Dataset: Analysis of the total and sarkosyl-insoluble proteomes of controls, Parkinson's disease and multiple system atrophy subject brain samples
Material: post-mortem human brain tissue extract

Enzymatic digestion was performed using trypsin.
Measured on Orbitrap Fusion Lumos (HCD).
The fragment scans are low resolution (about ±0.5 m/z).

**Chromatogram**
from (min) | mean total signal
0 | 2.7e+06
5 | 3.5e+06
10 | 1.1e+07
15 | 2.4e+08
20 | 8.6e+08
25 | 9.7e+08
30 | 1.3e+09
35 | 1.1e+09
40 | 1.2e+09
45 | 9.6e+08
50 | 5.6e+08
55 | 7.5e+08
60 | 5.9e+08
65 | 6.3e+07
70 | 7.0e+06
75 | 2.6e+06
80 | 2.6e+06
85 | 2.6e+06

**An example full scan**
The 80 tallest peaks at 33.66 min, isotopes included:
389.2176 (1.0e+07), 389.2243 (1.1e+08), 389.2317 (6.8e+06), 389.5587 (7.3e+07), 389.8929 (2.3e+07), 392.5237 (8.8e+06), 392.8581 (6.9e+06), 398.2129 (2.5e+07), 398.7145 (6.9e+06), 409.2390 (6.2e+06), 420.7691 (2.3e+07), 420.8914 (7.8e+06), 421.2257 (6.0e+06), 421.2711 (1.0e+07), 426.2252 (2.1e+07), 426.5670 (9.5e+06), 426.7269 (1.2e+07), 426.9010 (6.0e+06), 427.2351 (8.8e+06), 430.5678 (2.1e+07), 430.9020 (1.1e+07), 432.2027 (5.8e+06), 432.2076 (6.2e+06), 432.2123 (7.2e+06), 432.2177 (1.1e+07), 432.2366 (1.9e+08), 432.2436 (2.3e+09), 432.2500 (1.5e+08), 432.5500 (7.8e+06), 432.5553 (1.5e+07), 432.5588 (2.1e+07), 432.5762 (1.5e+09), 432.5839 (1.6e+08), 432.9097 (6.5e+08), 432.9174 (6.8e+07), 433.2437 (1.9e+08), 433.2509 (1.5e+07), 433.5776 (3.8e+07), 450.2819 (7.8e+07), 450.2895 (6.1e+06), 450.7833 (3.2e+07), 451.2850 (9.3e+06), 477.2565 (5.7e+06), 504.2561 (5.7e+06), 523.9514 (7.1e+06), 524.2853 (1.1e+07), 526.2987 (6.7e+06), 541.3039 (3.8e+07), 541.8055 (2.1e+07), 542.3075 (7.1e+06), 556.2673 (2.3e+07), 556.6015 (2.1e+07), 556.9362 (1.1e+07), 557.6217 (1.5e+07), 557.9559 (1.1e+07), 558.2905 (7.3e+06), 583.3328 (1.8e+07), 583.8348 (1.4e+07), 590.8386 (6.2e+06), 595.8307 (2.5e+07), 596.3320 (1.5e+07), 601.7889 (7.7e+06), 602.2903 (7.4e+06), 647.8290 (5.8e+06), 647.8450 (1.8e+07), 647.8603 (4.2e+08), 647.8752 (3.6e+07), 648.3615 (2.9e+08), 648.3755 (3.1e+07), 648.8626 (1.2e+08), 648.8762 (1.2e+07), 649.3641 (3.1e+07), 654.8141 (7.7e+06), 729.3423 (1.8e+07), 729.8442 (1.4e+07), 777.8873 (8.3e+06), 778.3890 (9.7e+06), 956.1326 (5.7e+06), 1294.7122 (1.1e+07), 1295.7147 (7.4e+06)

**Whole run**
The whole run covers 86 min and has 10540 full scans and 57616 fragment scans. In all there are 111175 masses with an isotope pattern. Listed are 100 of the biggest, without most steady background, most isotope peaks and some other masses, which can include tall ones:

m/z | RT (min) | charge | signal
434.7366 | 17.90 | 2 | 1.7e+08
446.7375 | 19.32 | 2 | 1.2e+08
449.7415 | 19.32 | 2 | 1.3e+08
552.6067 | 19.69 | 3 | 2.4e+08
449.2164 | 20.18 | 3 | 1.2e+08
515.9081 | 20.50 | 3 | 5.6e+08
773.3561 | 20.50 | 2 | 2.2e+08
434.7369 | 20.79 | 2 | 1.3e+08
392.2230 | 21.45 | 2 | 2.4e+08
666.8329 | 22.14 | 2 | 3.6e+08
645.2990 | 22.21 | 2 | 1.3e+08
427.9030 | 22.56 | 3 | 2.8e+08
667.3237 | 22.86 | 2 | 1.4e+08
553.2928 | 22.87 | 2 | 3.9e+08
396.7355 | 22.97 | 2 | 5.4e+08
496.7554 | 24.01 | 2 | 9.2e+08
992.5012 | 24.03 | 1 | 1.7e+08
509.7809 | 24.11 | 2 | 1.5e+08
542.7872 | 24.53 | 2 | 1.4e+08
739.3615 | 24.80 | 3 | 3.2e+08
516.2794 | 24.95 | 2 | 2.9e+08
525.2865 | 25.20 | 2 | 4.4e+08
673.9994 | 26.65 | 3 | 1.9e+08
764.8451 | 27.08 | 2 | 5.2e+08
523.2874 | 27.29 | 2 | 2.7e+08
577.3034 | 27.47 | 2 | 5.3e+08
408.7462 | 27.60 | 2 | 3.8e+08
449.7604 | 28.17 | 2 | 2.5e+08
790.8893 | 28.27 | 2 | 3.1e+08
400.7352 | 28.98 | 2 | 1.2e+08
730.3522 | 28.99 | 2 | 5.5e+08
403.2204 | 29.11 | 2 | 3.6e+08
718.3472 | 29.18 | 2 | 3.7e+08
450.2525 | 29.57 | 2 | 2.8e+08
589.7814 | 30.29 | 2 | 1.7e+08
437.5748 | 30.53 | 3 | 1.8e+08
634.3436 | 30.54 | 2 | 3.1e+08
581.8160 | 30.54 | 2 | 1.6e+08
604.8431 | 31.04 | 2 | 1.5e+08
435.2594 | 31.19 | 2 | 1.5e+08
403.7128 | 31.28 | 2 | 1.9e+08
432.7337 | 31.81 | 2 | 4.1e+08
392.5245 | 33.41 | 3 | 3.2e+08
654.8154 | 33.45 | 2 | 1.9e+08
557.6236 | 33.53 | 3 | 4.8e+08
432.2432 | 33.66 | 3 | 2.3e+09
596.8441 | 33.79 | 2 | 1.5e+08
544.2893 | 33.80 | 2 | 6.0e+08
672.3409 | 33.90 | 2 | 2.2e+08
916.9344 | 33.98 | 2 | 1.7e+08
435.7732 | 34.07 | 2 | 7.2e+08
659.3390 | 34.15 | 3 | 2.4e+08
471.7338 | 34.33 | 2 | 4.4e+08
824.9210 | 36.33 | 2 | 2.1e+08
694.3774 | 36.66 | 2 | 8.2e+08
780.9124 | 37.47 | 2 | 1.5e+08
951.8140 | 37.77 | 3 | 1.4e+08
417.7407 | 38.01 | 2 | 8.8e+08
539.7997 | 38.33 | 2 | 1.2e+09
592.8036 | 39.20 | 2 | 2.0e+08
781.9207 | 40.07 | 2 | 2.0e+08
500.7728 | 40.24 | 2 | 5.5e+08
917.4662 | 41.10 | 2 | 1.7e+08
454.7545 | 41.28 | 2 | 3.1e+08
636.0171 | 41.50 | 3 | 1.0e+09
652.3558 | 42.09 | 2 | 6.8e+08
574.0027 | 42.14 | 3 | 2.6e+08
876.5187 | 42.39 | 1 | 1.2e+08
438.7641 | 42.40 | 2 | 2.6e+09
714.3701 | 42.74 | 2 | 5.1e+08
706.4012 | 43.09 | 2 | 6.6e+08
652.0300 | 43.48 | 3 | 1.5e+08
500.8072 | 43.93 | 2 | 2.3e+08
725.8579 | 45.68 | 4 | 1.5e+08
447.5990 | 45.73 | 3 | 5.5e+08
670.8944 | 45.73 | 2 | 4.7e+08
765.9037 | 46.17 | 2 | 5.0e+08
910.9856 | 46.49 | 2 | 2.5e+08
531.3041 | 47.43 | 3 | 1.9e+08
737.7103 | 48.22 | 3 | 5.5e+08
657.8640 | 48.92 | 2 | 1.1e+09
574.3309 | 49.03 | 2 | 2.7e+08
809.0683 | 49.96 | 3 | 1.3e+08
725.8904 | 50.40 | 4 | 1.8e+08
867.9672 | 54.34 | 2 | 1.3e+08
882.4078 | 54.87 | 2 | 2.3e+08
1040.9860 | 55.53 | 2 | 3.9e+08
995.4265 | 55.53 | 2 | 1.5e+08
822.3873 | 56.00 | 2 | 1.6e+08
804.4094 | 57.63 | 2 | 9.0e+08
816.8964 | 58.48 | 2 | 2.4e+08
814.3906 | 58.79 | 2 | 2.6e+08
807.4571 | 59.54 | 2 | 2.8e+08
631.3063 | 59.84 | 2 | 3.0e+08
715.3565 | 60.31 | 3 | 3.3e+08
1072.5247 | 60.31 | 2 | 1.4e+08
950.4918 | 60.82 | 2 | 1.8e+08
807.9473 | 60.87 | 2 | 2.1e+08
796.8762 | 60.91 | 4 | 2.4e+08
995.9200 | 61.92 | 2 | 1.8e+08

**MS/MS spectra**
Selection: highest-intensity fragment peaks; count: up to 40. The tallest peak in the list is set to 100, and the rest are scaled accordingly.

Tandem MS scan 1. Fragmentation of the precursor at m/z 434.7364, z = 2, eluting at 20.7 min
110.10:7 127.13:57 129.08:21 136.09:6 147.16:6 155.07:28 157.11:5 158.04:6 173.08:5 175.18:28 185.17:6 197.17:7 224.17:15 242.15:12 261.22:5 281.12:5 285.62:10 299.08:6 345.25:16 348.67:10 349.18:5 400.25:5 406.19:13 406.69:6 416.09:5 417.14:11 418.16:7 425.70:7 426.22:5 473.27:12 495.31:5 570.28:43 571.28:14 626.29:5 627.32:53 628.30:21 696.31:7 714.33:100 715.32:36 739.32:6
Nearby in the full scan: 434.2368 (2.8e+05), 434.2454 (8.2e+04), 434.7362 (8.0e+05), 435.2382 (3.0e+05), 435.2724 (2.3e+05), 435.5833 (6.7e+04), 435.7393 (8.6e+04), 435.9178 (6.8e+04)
Assignment: GPSGPQGIR
Probability correct: 0.99
Competing matches: none close
From: Collagen alpha-2(I) chain (COL1A2, P08123)
Peaks accounted for:
  127.13 a2
  155.07 b2
  157.11 y1-H2O
  158.04 y1-NH3
  175.18 y1
  224.17 b3-H2O
  242.15 b3
  281.12 b4-H2O
  285.62 y5(2+)
  299.08 b4
  345.25 y3
  348.67 y7-H2O(2+)
  406.19 y8(2+)
  425.70 p-H2O(2+)
  473.27 y4
  570.28 y5
  571.28 y5+i
  627.32 y6
  628.30 y6+i
  696.31 y7-H2O
  714.33 y7
  715.32 y7+i

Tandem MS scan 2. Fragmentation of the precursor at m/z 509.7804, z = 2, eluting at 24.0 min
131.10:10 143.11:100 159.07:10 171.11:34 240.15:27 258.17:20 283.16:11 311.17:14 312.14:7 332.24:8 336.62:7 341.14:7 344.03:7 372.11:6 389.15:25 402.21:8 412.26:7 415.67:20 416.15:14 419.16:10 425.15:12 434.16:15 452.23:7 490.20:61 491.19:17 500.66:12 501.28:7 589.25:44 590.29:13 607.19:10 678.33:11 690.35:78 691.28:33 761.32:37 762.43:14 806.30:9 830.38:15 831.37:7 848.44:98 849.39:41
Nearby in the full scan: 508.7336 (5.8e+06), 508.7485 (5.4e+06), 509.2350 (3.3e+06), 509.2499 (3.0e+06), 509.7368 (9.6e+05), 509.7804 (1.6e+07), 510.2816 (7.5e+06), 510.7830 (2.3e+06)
Assignment: GLSATVTGGQK
Probability correct: 0.99
Competing matches: none close
From: Myelin proteolipid protein (PLP1, P60201)
Peaks accounted for:
  143.11 a2
  171.11 b2
  240.15 b3-H2O
  258.17 b3
  311.17 b4-H2O
  332.24 y3
  336.62 y7-H2O(2+)
  372.11 y4-NH3
  389.15 y4
  402.21 a5
  412.26 b5-H2O
  415.67 y9-H2O(2+)
  425.15 y9(2+)
  490.20 y5
  491.19 y5+i
  500.66 p-H2O(2+)
  589.25 y6
  590.29 y6+i
  690.35 y7
  691.28 y7+i
  761.32 y8
  762.43 y8+i
  830.38 y9-H2O
  848.44 y9
  849.39 y9+i

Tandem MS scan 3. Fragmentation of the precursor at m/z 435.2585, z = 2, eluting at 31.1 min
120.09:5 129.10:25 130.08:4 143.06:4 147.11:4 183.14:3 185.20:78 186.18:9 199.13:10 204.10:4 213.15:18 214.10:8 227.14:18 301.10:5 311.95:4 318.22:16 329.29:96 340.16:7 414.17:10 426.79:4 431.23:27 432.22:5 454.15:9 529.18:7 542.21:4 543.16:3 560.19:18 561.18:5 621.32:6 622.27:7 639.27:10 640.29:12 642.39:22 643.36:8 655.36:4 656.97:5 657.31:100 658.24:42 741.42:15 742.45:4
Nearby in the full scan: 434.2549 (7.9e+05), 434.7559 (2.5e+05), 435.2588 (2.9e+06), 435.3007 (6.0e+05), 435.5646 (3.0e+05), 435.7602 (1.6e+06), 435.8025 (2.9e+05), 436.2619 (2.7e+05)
Assignment: VIPELNGK
Probability correct: 0.99
Competing matches: none close
From: Glyceraldehyde-3-phosphate dehydrogenase (GAPDH, P04406)
Peaks accounted for:
  129.10 y1-H2O
  147.11 y1
  185.20 a2
  204.10 y2
  213.15 b2
  301.10 y3-NH3
  318.22 y3
  329.29 y6(2+)
  414.17 y4-NH3
  431.23 y4
  432.22 y4+i
  542.21 y5-H2O
  560.19 y5
  561.18 y5+i
  639.27 y6-H2O
  640.29 y6-NH3
  657.31 y6
  658.24 y6+i

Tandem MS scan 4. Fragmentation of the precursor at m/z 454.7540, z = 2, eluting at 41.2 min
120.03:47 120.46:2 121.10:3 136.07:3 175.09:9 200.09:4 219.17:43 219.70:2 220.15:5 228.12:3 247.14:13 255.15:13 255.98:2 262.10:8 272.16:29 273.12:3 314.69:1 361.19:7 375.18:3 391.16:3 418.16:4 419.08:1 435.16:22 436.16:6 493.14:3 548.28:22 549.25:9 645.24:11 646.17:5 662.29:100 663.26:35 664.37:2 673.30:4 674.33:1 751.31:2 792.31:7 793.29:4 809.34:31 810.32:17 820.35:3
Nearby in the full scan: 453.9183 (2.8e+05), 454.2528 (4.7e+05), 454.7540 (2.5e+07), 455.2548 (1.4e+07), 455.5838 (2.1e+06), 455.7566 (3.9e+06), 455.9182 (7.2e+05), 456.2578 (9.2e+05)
Assignment: VFNLYPR
Probability correct: 0.99
Competing matches: none close
From: Dihydropyrimidinase-related protein 2 (DPYSL2, Q16555)
Peaks accounted for:
  120.03 imm(F)
  136.07 imm(Y)
  175.09 y1
  219.17 a2
  247.14 b2
  255.15 y2-NH3
  272.16 y2
  361.19 b3
  418.16 y3-NH3
  419.08 y3-NH3+i
  435.16 y3
  436.16 y3+i
  548.28 y4
  549.25 y4+i
  645.24 y5-NH3
  646.17 y5-NH3+i
  662.29 y5
  663.26 y5+i
  792.31 y6-NH3
  793.29 y6-NH3+i
  809.34 y6
  810.32 y6+i

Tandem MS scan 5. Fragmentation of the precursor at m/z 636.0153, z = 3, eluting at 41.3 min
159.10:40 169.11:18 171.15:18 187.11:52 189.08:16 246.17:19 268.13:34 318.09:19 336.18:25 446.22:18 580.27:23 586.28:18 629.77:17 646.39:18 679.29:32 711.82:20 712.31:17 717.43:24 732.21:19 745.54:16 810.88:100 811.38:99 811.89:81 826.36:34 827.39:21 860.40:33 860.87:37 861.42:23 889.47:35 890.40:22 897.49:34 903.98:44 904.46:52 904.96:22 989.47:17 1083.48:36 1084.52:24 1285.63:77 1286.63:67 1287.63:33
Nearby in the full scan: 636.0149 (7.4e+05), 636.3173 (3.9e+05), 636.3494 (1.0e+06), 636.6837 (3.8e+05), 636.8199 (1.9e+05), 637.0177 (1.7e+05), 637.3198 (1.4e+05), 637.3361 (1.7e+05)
Assignment: VSVPTHPEAVGDASLTVVK
Probability correct: 0.99
Competing matches: none close
From: Versican core protein (VCAN, P13611)
Peaks accounted for:
  159.10 a2
  169.11 b2-H2O
  187.11 b2
  246.17 y2
  268.13 b3-H2O
  446.22 y4
  646.39 y6
  711.82 y14(2+)
  717.43 y7
  810.88 y16(2+)
  860.87 y17(2+)
  889.47 y9
  890.40 y9+i
  904.46 y18(2+)
  1285.63 y13
  1286.63 y13+i

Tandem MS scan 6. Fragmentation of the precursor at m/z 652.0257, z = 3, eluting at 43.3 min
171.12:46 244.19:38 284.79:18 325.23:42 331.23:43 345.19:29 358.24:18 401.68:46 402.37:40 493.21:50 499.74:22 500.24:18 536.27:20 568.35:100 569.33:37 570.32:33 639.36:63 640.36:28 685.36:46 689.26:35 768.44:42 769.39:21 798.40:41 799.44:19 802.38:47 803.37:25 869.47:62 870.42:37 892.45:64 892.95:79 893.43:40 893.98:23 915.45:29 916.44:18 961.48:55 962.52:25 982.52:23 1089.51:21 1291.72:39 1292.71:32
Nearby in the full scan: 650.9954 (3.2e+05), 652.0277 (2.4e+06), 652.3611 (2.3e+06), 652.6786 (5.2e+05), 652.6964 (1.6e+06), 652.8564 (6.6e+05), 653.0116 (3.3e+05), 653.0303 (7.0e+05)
Assignment: VAPEEHPVLLTEAPLNPK
Probability correct: 0.80
Competing matches: VAPDEHPILLTEAPLNPK [0.15]
The fragments do not clearly separate these candidates.
From: Actin, cytoplasmic 2 (ACTG1, P63261) (or a close relative), if the peptide is right
Peaks accounted for (top candidate):
  171.12 b2
  244.19 y2
  284.79 y5(2+)
  358.24 y3
  568.35 y5
  569.33 y5+i
  639.36 y6
  640.36 y6+i
  768.44 y7
  769.39 y7+i
  869.47 y8
  870.42 y8+i
  892.95 y16(2+)
  982.52 y9
  1291.72 y12
  1292.71 y12+i

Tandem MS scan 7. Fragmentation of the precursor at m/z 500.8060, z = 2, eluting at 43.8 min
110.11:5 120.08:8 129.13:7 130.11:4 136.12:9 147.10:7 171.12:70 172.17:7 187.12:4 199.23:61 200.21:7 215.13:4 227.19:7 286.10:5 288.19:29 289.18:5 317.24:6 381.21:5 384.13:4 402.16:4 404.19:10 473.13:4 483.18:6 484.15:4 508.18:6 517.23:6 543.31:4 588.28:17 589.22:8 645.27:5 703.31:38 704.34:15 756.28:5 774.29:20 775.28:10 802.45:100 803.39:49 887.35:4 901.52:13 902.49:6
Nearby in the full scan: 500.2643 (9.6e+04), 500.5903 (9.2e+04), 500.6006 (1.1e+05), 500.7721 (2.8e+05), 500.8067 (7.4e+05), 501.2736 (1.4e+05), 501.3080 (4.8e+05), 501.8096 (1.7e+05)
Assignment: VVVDALSGLK
Probability correct: 0.99
Competing matches: none close
From: Creatine kinase U-type, mitochondrial (CKMT1A, P12532)
Peaks accounted for:
  129.13 y1-H2O
  147.10 y1
  171.12 a2
  199.23 b2
  317.24 y3
  404.19 y4
  517.23 y5
  588.28 y6
  589.22 y6+i
  703.31 y7
  704.34 y7+i
  802.45 y8
  803.39 y8+i
  901.52 y9
  902.49 y9+i

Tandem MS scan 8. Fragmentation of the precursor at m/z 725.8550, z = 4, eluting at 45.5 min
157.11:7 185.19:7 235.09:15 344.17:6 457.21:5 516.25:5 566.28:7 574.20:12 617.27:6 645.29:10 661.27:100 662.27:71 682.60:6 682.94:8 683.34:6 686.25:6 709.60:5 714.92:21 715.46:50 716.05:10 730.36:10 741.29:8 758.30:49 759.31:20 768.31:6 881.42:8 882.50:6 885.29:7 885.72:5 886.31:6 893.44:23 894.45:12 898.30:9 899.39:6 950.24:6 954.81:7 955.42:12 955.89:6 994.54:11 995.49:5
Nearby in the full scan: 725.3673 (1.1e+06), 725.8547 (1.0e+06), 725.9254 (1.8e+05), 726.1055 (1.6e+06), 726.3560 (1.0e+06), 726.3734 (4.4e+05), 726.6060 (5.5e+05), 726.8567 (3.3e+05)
Assignment: LATDKNDPHLC(+57.02)DFIETHYLNEQVK
Probability correct: 0.90
Competing matches: none close
From: Ferritin heavy chain (FTH1, P02794)
Peaks accounted for:
  157.11 a2
  185.19 b2
  566.28 y9(2+)
  617.27 y5
  682.94 y16(3+)
  715.46 y17(3+)
  730.36 y6
  741.29 b7-NH3
  758.30 b7
  759.31 b7+i
  885.29 b15(2+)
  893.44 y7
  894.45 y7+i
  898.30 y14(2+)
  955.42 y15(2+)

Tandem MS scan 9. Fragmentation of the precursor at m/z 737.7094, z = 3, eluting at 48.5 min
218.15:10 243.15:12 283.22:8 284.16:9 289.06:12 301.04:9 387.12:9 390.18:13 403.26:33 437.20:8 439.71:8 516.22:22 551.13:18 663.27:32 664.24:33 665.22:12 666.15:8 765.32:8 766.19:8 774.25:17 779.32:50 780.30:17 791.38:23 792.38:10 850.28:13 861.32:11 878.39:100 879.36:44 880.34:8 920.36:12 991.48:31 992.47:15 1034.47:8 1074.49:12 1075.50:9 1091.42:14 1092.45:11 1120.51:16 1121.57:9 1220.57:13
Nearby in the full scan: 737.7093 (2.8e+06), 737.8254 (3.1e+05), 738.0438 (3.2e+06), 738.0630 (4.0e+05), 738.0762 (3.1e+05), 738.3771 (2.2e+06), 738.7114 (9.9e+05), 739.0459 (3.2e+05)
Assignment: LGEHNIDVLEGNEQFINAAK
Probability correct: 0.99
Competing matches: none close
From: Trypsin (P00761, Sus scrofa), a common contaminant
Peaks accounted for:
  218.15 y2
  289.06 y3
  390.18 b7(2+)
  403.26 y4
  437.20 b4
  439.71 b8(2+)
  516.22 y5
  551.13 b5
  663.27 y6
  664.24 b6
  665.22 b6+i
  765.32 y14-H2O(2+)
  774.25 y14(2+) or y7-NH3
  779.32 b7
  780.30 b7+i
  791.38 y7
  792.38 y7+i
  861.32 b8-NH3
  878.39 b8
  879.36 b8+i
  920.36 y8
  991.48 b9
  992.47 b9+i
  1034.47 y9
  1074.49 y10-NH3
  1075.50 y10-NH3+i
  1091.42 y10
  1092.45 y10+i
  1120.51 b10
  1121.57 b10+i
  1220.57 y11

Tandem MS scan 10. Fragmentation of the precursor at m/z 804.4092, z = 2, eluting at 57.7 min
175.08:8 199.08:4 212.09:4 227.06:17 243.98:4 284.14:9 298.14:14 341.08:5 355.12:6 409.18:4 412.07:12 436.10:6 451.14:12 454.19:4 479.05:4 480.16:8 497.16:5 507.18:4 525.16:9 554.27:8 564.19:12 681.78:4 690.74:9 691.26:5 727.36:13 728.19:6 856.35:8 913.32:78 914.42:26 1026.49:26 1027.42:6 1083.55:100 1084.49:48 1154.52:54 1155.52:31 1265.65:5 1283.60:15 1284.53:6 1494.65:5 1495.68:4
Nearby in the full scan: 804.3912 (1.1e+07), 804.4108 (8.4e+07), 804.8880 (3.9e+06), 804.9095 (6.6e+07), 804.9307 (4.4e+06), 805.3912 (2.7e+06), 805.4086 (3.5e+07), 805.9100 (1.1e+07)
Assignment: LGGPEAGLGEYLFER
Probability correct: 0.99
Competing matches: none close
From: Ferritin light chain (FTL, P02792)
Peaks accounted for:
  175.08 y1
  436.10 b5-H2O
  451.14 y3
  454.19 b5
  497.16 a6
  507.18 b6-H2O
  525.16 b6
  554.27 a7
  564.19 y4 or b7-H2O
  681.78 y12-H2O(2+)
  690.74 y12(2+)
  727.36 y5
  728.19 y5+i
  856.35 y6
  913.32 y7
  914.42 y7+i
  1026.49 y8
  1083.55 y9
  1084.49 y9+i
  1154.52 y10
  1155.52 y10+i
  1265.65 y11-H2O
  1283.60 y11
  1284.53 y11+i
  1494.65 y14
  1495.68 y14+i

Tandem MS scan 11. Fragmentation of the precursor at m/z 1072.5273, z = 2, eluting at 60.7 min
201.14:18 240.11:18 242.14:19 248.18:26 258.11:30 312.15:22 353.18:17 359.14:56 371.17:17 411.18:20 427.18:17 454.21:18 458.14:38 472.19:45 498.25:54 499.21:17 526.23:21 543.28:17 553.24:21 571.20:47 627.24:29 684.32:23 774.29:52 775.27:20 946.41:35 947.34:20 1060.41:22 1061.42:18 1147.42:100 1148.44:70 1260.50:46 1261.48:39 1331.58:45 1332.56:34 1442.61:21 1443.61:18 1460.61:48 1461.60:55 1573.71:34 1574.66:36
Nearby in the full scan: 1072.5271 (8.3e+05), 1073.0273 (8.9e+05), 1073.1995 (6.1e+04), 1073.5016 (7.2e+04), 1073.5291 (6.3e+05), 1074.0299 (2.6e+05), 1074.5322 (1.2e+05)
Assignment: VTEQLIEAISNGDFESYTK
Probability correct: 0.99
Competing matches: none close
From: Calcium/calmodulin-dependent protein kinase type II subunit alpha (CAMK2A, Q9UQM7)
Peaks accounted for:
  201.14 b2
  248.18 y2
  312.15 b3-H2O
  411.18 y3
  458.14 b4
  498.25 y4
  499.21 y4+i
  543.28 a5
  553.24 b5-H2O
  571.20 b5
  627.24 y5
  684.32 b6
  774.29 y6
  775.27 y6+i
  946.41 y8
  947.34 y8+i
  1060.41 y9
  1061.42 y9+i
  1147.42 y10
  1148.44 y10+i
  1260.50 y11
  1261.48 y11+i
  1331.58 y12
  1332.56 y12+i
  1442.61 y13-H2O
  1460.61 y13
  1461.60 y13+i
  1573.71 y14
  1574.66 y14+i

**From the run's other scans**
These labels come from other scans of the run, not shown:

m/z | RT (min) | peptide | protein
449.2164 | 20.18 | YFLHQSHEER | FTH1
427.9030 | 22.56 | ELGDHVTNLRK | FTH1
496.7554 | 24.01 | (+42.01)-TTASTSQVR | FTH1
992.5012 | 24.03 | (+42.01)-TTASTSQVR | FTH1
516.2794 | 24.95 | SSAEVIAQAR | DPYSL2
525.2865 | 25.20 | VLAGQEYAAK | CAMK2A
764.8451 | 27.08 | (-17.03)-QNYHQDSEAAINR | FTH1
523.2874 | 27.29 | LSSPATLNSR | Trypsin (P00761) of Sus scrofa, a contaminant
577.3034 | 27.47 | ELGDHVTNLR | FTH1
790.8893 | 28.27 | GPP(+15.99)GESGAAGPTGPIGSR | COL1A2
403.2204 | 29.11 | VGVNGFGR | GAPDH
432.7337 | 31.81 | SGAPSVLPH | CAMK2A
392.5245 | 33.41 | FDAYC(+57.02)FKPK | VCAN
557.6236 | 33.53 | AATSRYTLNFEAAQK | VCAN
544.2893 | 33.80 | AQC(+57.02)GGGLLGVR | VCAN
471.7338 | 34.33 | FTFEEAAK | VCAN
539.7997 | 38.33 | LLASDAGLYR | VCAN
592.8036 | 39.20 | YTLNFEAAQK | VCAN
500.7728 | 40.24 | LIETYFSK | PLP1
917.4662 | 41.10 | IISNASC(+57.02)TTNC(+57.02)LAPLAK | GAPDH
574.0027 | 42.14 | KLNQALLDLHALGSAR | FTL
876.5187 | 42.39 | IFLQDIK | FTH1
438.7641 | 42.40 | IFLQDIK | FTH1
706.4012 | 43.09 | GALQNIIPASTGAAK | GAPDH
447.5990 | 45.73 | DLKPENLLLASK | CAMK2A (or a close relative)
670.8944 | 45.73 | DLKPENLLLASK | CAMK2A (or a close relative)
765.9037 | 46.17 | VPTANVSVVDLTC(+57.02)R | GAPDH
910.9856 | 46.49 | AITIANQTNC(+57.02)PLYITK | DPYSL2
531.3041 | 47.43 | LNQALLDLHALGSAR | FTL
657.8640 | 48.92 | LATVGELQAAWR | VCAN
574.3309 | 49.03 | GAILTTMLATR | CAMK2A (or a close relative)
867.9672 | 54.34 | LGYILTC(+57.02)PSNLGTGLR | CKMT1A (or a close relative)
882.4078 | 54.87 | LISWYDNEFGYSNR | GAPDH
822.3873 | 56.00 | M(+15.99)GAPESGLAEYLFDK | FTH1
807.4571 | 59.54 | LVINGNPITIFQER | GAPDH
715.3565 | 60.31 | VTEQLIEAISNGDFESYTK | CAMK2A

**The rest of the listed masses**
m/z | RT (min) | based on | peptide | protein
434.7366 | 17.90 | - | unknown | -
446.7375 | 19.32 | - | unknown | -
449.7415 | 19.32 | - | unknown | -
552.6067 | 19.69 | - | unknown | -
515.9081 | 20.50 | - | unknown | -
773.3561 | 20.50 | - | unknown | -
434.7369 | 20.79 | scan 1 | GPSGPQGIR | COL1A2
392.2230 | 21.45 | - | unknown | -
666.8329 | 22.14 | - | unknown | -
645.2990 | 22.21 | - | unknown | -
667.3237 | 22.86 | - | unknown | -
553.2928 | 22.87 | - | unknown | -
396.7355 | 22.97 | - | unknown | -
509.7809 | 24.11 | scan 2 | GLSATVTGGQK | PLP1
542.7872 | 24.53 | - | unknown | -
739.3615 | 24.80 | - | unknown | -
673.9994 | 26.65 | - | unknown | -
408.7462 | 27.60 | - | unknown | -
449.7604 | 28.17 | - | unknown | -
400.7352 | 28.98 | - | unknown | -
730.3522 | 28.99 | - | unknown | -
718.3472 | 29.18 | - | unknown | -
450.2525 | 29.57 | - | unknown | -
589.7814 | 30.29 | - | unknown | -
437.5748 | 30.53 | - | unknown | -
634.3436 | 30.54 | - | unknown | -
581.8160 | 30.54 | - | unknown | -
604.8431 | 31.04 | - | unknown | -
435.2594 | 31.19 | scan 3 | VIPELNGK | GAPDH
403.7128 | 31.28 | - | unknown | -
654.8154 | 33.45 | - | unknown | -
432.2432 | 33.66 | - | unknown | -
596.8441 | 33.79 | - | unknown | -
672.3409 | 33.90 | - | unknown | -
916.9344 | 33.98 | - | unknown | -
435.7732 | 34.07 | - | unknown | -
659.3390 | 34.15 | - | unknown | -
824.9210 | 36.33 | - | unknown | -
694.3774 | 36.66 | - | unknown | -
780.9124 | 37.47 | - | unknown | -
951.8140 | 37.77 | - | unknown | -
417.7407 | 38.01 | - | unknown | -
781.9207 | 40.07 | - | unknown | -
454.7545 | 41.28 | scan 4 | VFNLYPR | DPYSL2
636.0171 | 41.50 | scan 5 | VSVPTHPEAVGDASLTVVK | VCAN
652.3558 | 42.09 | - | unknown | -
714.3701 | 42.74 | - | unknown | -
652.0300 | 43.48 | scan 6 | VAPEEHPVLLTEAPLNPK (uncertain) | ACTG1 (or a close relative), if the peptide is right
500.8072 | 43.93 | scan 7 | VVVDALSGLK | CKMT1A
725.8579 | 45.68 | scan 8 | LATDKNDPHLC(+57.02)DFIETHYLNEQVK | FTH1
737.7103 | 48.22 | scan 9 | LGEHNIDVLEGNEQFINAAK | Trypsin (P00761) of Sus scrofa, a contaminant
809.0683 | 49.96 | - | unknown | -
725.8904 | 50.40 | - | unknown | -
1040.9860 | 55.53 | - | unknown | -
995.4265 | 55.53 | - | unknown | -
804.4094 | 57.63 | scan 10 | LGGPEAGLGEYLFER | FTL
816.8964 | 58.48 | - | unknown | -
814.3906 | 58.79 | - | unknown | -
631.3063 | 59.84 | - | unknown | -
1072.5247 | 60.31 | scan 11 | VTEQLIEAISNGDFESYTK | CAMK2A
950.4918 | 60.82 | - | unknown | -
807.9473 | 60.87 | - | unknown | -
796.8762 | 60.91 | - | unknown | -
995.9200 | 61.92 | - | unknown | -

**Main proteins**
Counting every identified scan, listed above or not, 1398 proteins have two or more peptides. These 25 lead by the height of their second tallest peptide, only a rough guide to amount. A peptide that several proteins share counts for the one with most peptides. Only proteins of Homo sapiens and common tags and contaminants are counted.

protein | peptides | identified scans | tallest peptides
Versican core protein (VCAN, P13611) | 52 | 161 | 1.2e+09 1.1e+09 1.0e+09
Ferritin heavy chain (FTH1, P02794) | 45 | 183 | 2.6e+09 9.2e+08 5.3e+08
Trypsin (P00761, Sus scrofa), a common contaminant | 10 | 31 | 6.9e+08 5.5e+08 2.7e+08
Glyceraldehyde-3-phosphate dehydrogenase (GAPDH, P04406) | 38 | 175 | 6.6e+08 5.0e+08 3.6e+08
Calcium/calmodulin-dependent protein kinase type II subunit alpha (CAMK2A, Q9UQM7) | 67 | 209 | 4.7e+08 4.4e+08 4.1e+08
Dihydropyrimidinase-related protein 2 (DPYSL2, Q16555) | 38 | 193 | 3.9e+08 3.8e+08 3.1e+08
Ferritin light chain (FTL, P02792) | 24 | 90 | 9.0e+08 2.6e+08 1.9e+08
Myelin proteolipid protein (PLP1, P60201) | 10 | 30 | 5.5e+08 1.5e+08 1.0e+08
Creatine kinase U-type, mitochondrial (CKMT1A, P12532) | 23 | 68 | 2.3e+08 1.3e+08 8.0e+07
Collagen alpha-2(I) chain (COL1A2, P08123) | 18 | 26 | 3.1e+08 1.3e+08 1.1e+08
Actin, cytoplasmic 2 (ACTG1, P63261) | 36 | 95 | 1.5e+08 1.1e+08 9.9e+07
Gamma-enolase (ENO2, P09104) | 23 | 69 | 9.6e+07 9.4e+07 5.3e+07
2',3'-cyclic-nucleotide 3'-phosphodiesterase (CNP, P09543) | 50 | 109 | 8.7e+07 8.5e+07 8.2e+07
Alpha-enolase (ENO1, P06733) | 35 | 92 | 8.3e+07 7.9e+07 5.7e+07
Neurocan core protein (NCAN, O14594) | 24 | 37 | 8.9e+07 7.8e+07 6.0e+07
Myelin basic protein (MBP, P02686) | 16 | 37 | 1.1e+08 7.3e+07 4.2e+07
Hyaluronan and proteoglycan link protein 2 (HAPLN2, Q9GZV7) | 16 | 35 | 1.1e+08 6.7e+07 6.1e+07
Tubulin alpha-1B chain (TUBA1B, P68363) (or a close relative) | 35 | 77 | 8.8e+07 6.1e+07 4.4e+07
Proteasome subunit alpha type-1 (PSMA1, P25786) | 21 | 35 | 7.5e+07 5.5e+07 3.5e+07
Apolipoprotein E (APOE, P02649) | 32 | 62 | 1.0e+08 5.2e+07 4.1e+07
Tubulointerstitial nephritis antigen-like (TINAGL1, Q9GZM7) | 26 | 76 | 5.7e+07 4.9e+07 3.0e+07
Calcium/calmodulin-dependent protein kinase type II subunit beta (CAMK2B, Q13554) | 32 | 98 | 9.8e+07 4.7e+07 4.3e+07
Proteasome subunit alpha type-7 (PSMA7, O14818) | 18 | 32 | 5.4e+07 4.5e+07 3.6e+07
Proteasome subunit alpha type-6 (PSMA6, P60900) | 21 | 35 | 4.5e+07 4.4e+07 2.4e+07
Histone H4 (H4C1, P62805) | 10 | 18 | 6.0e+07 4.3e+07 3.9e+07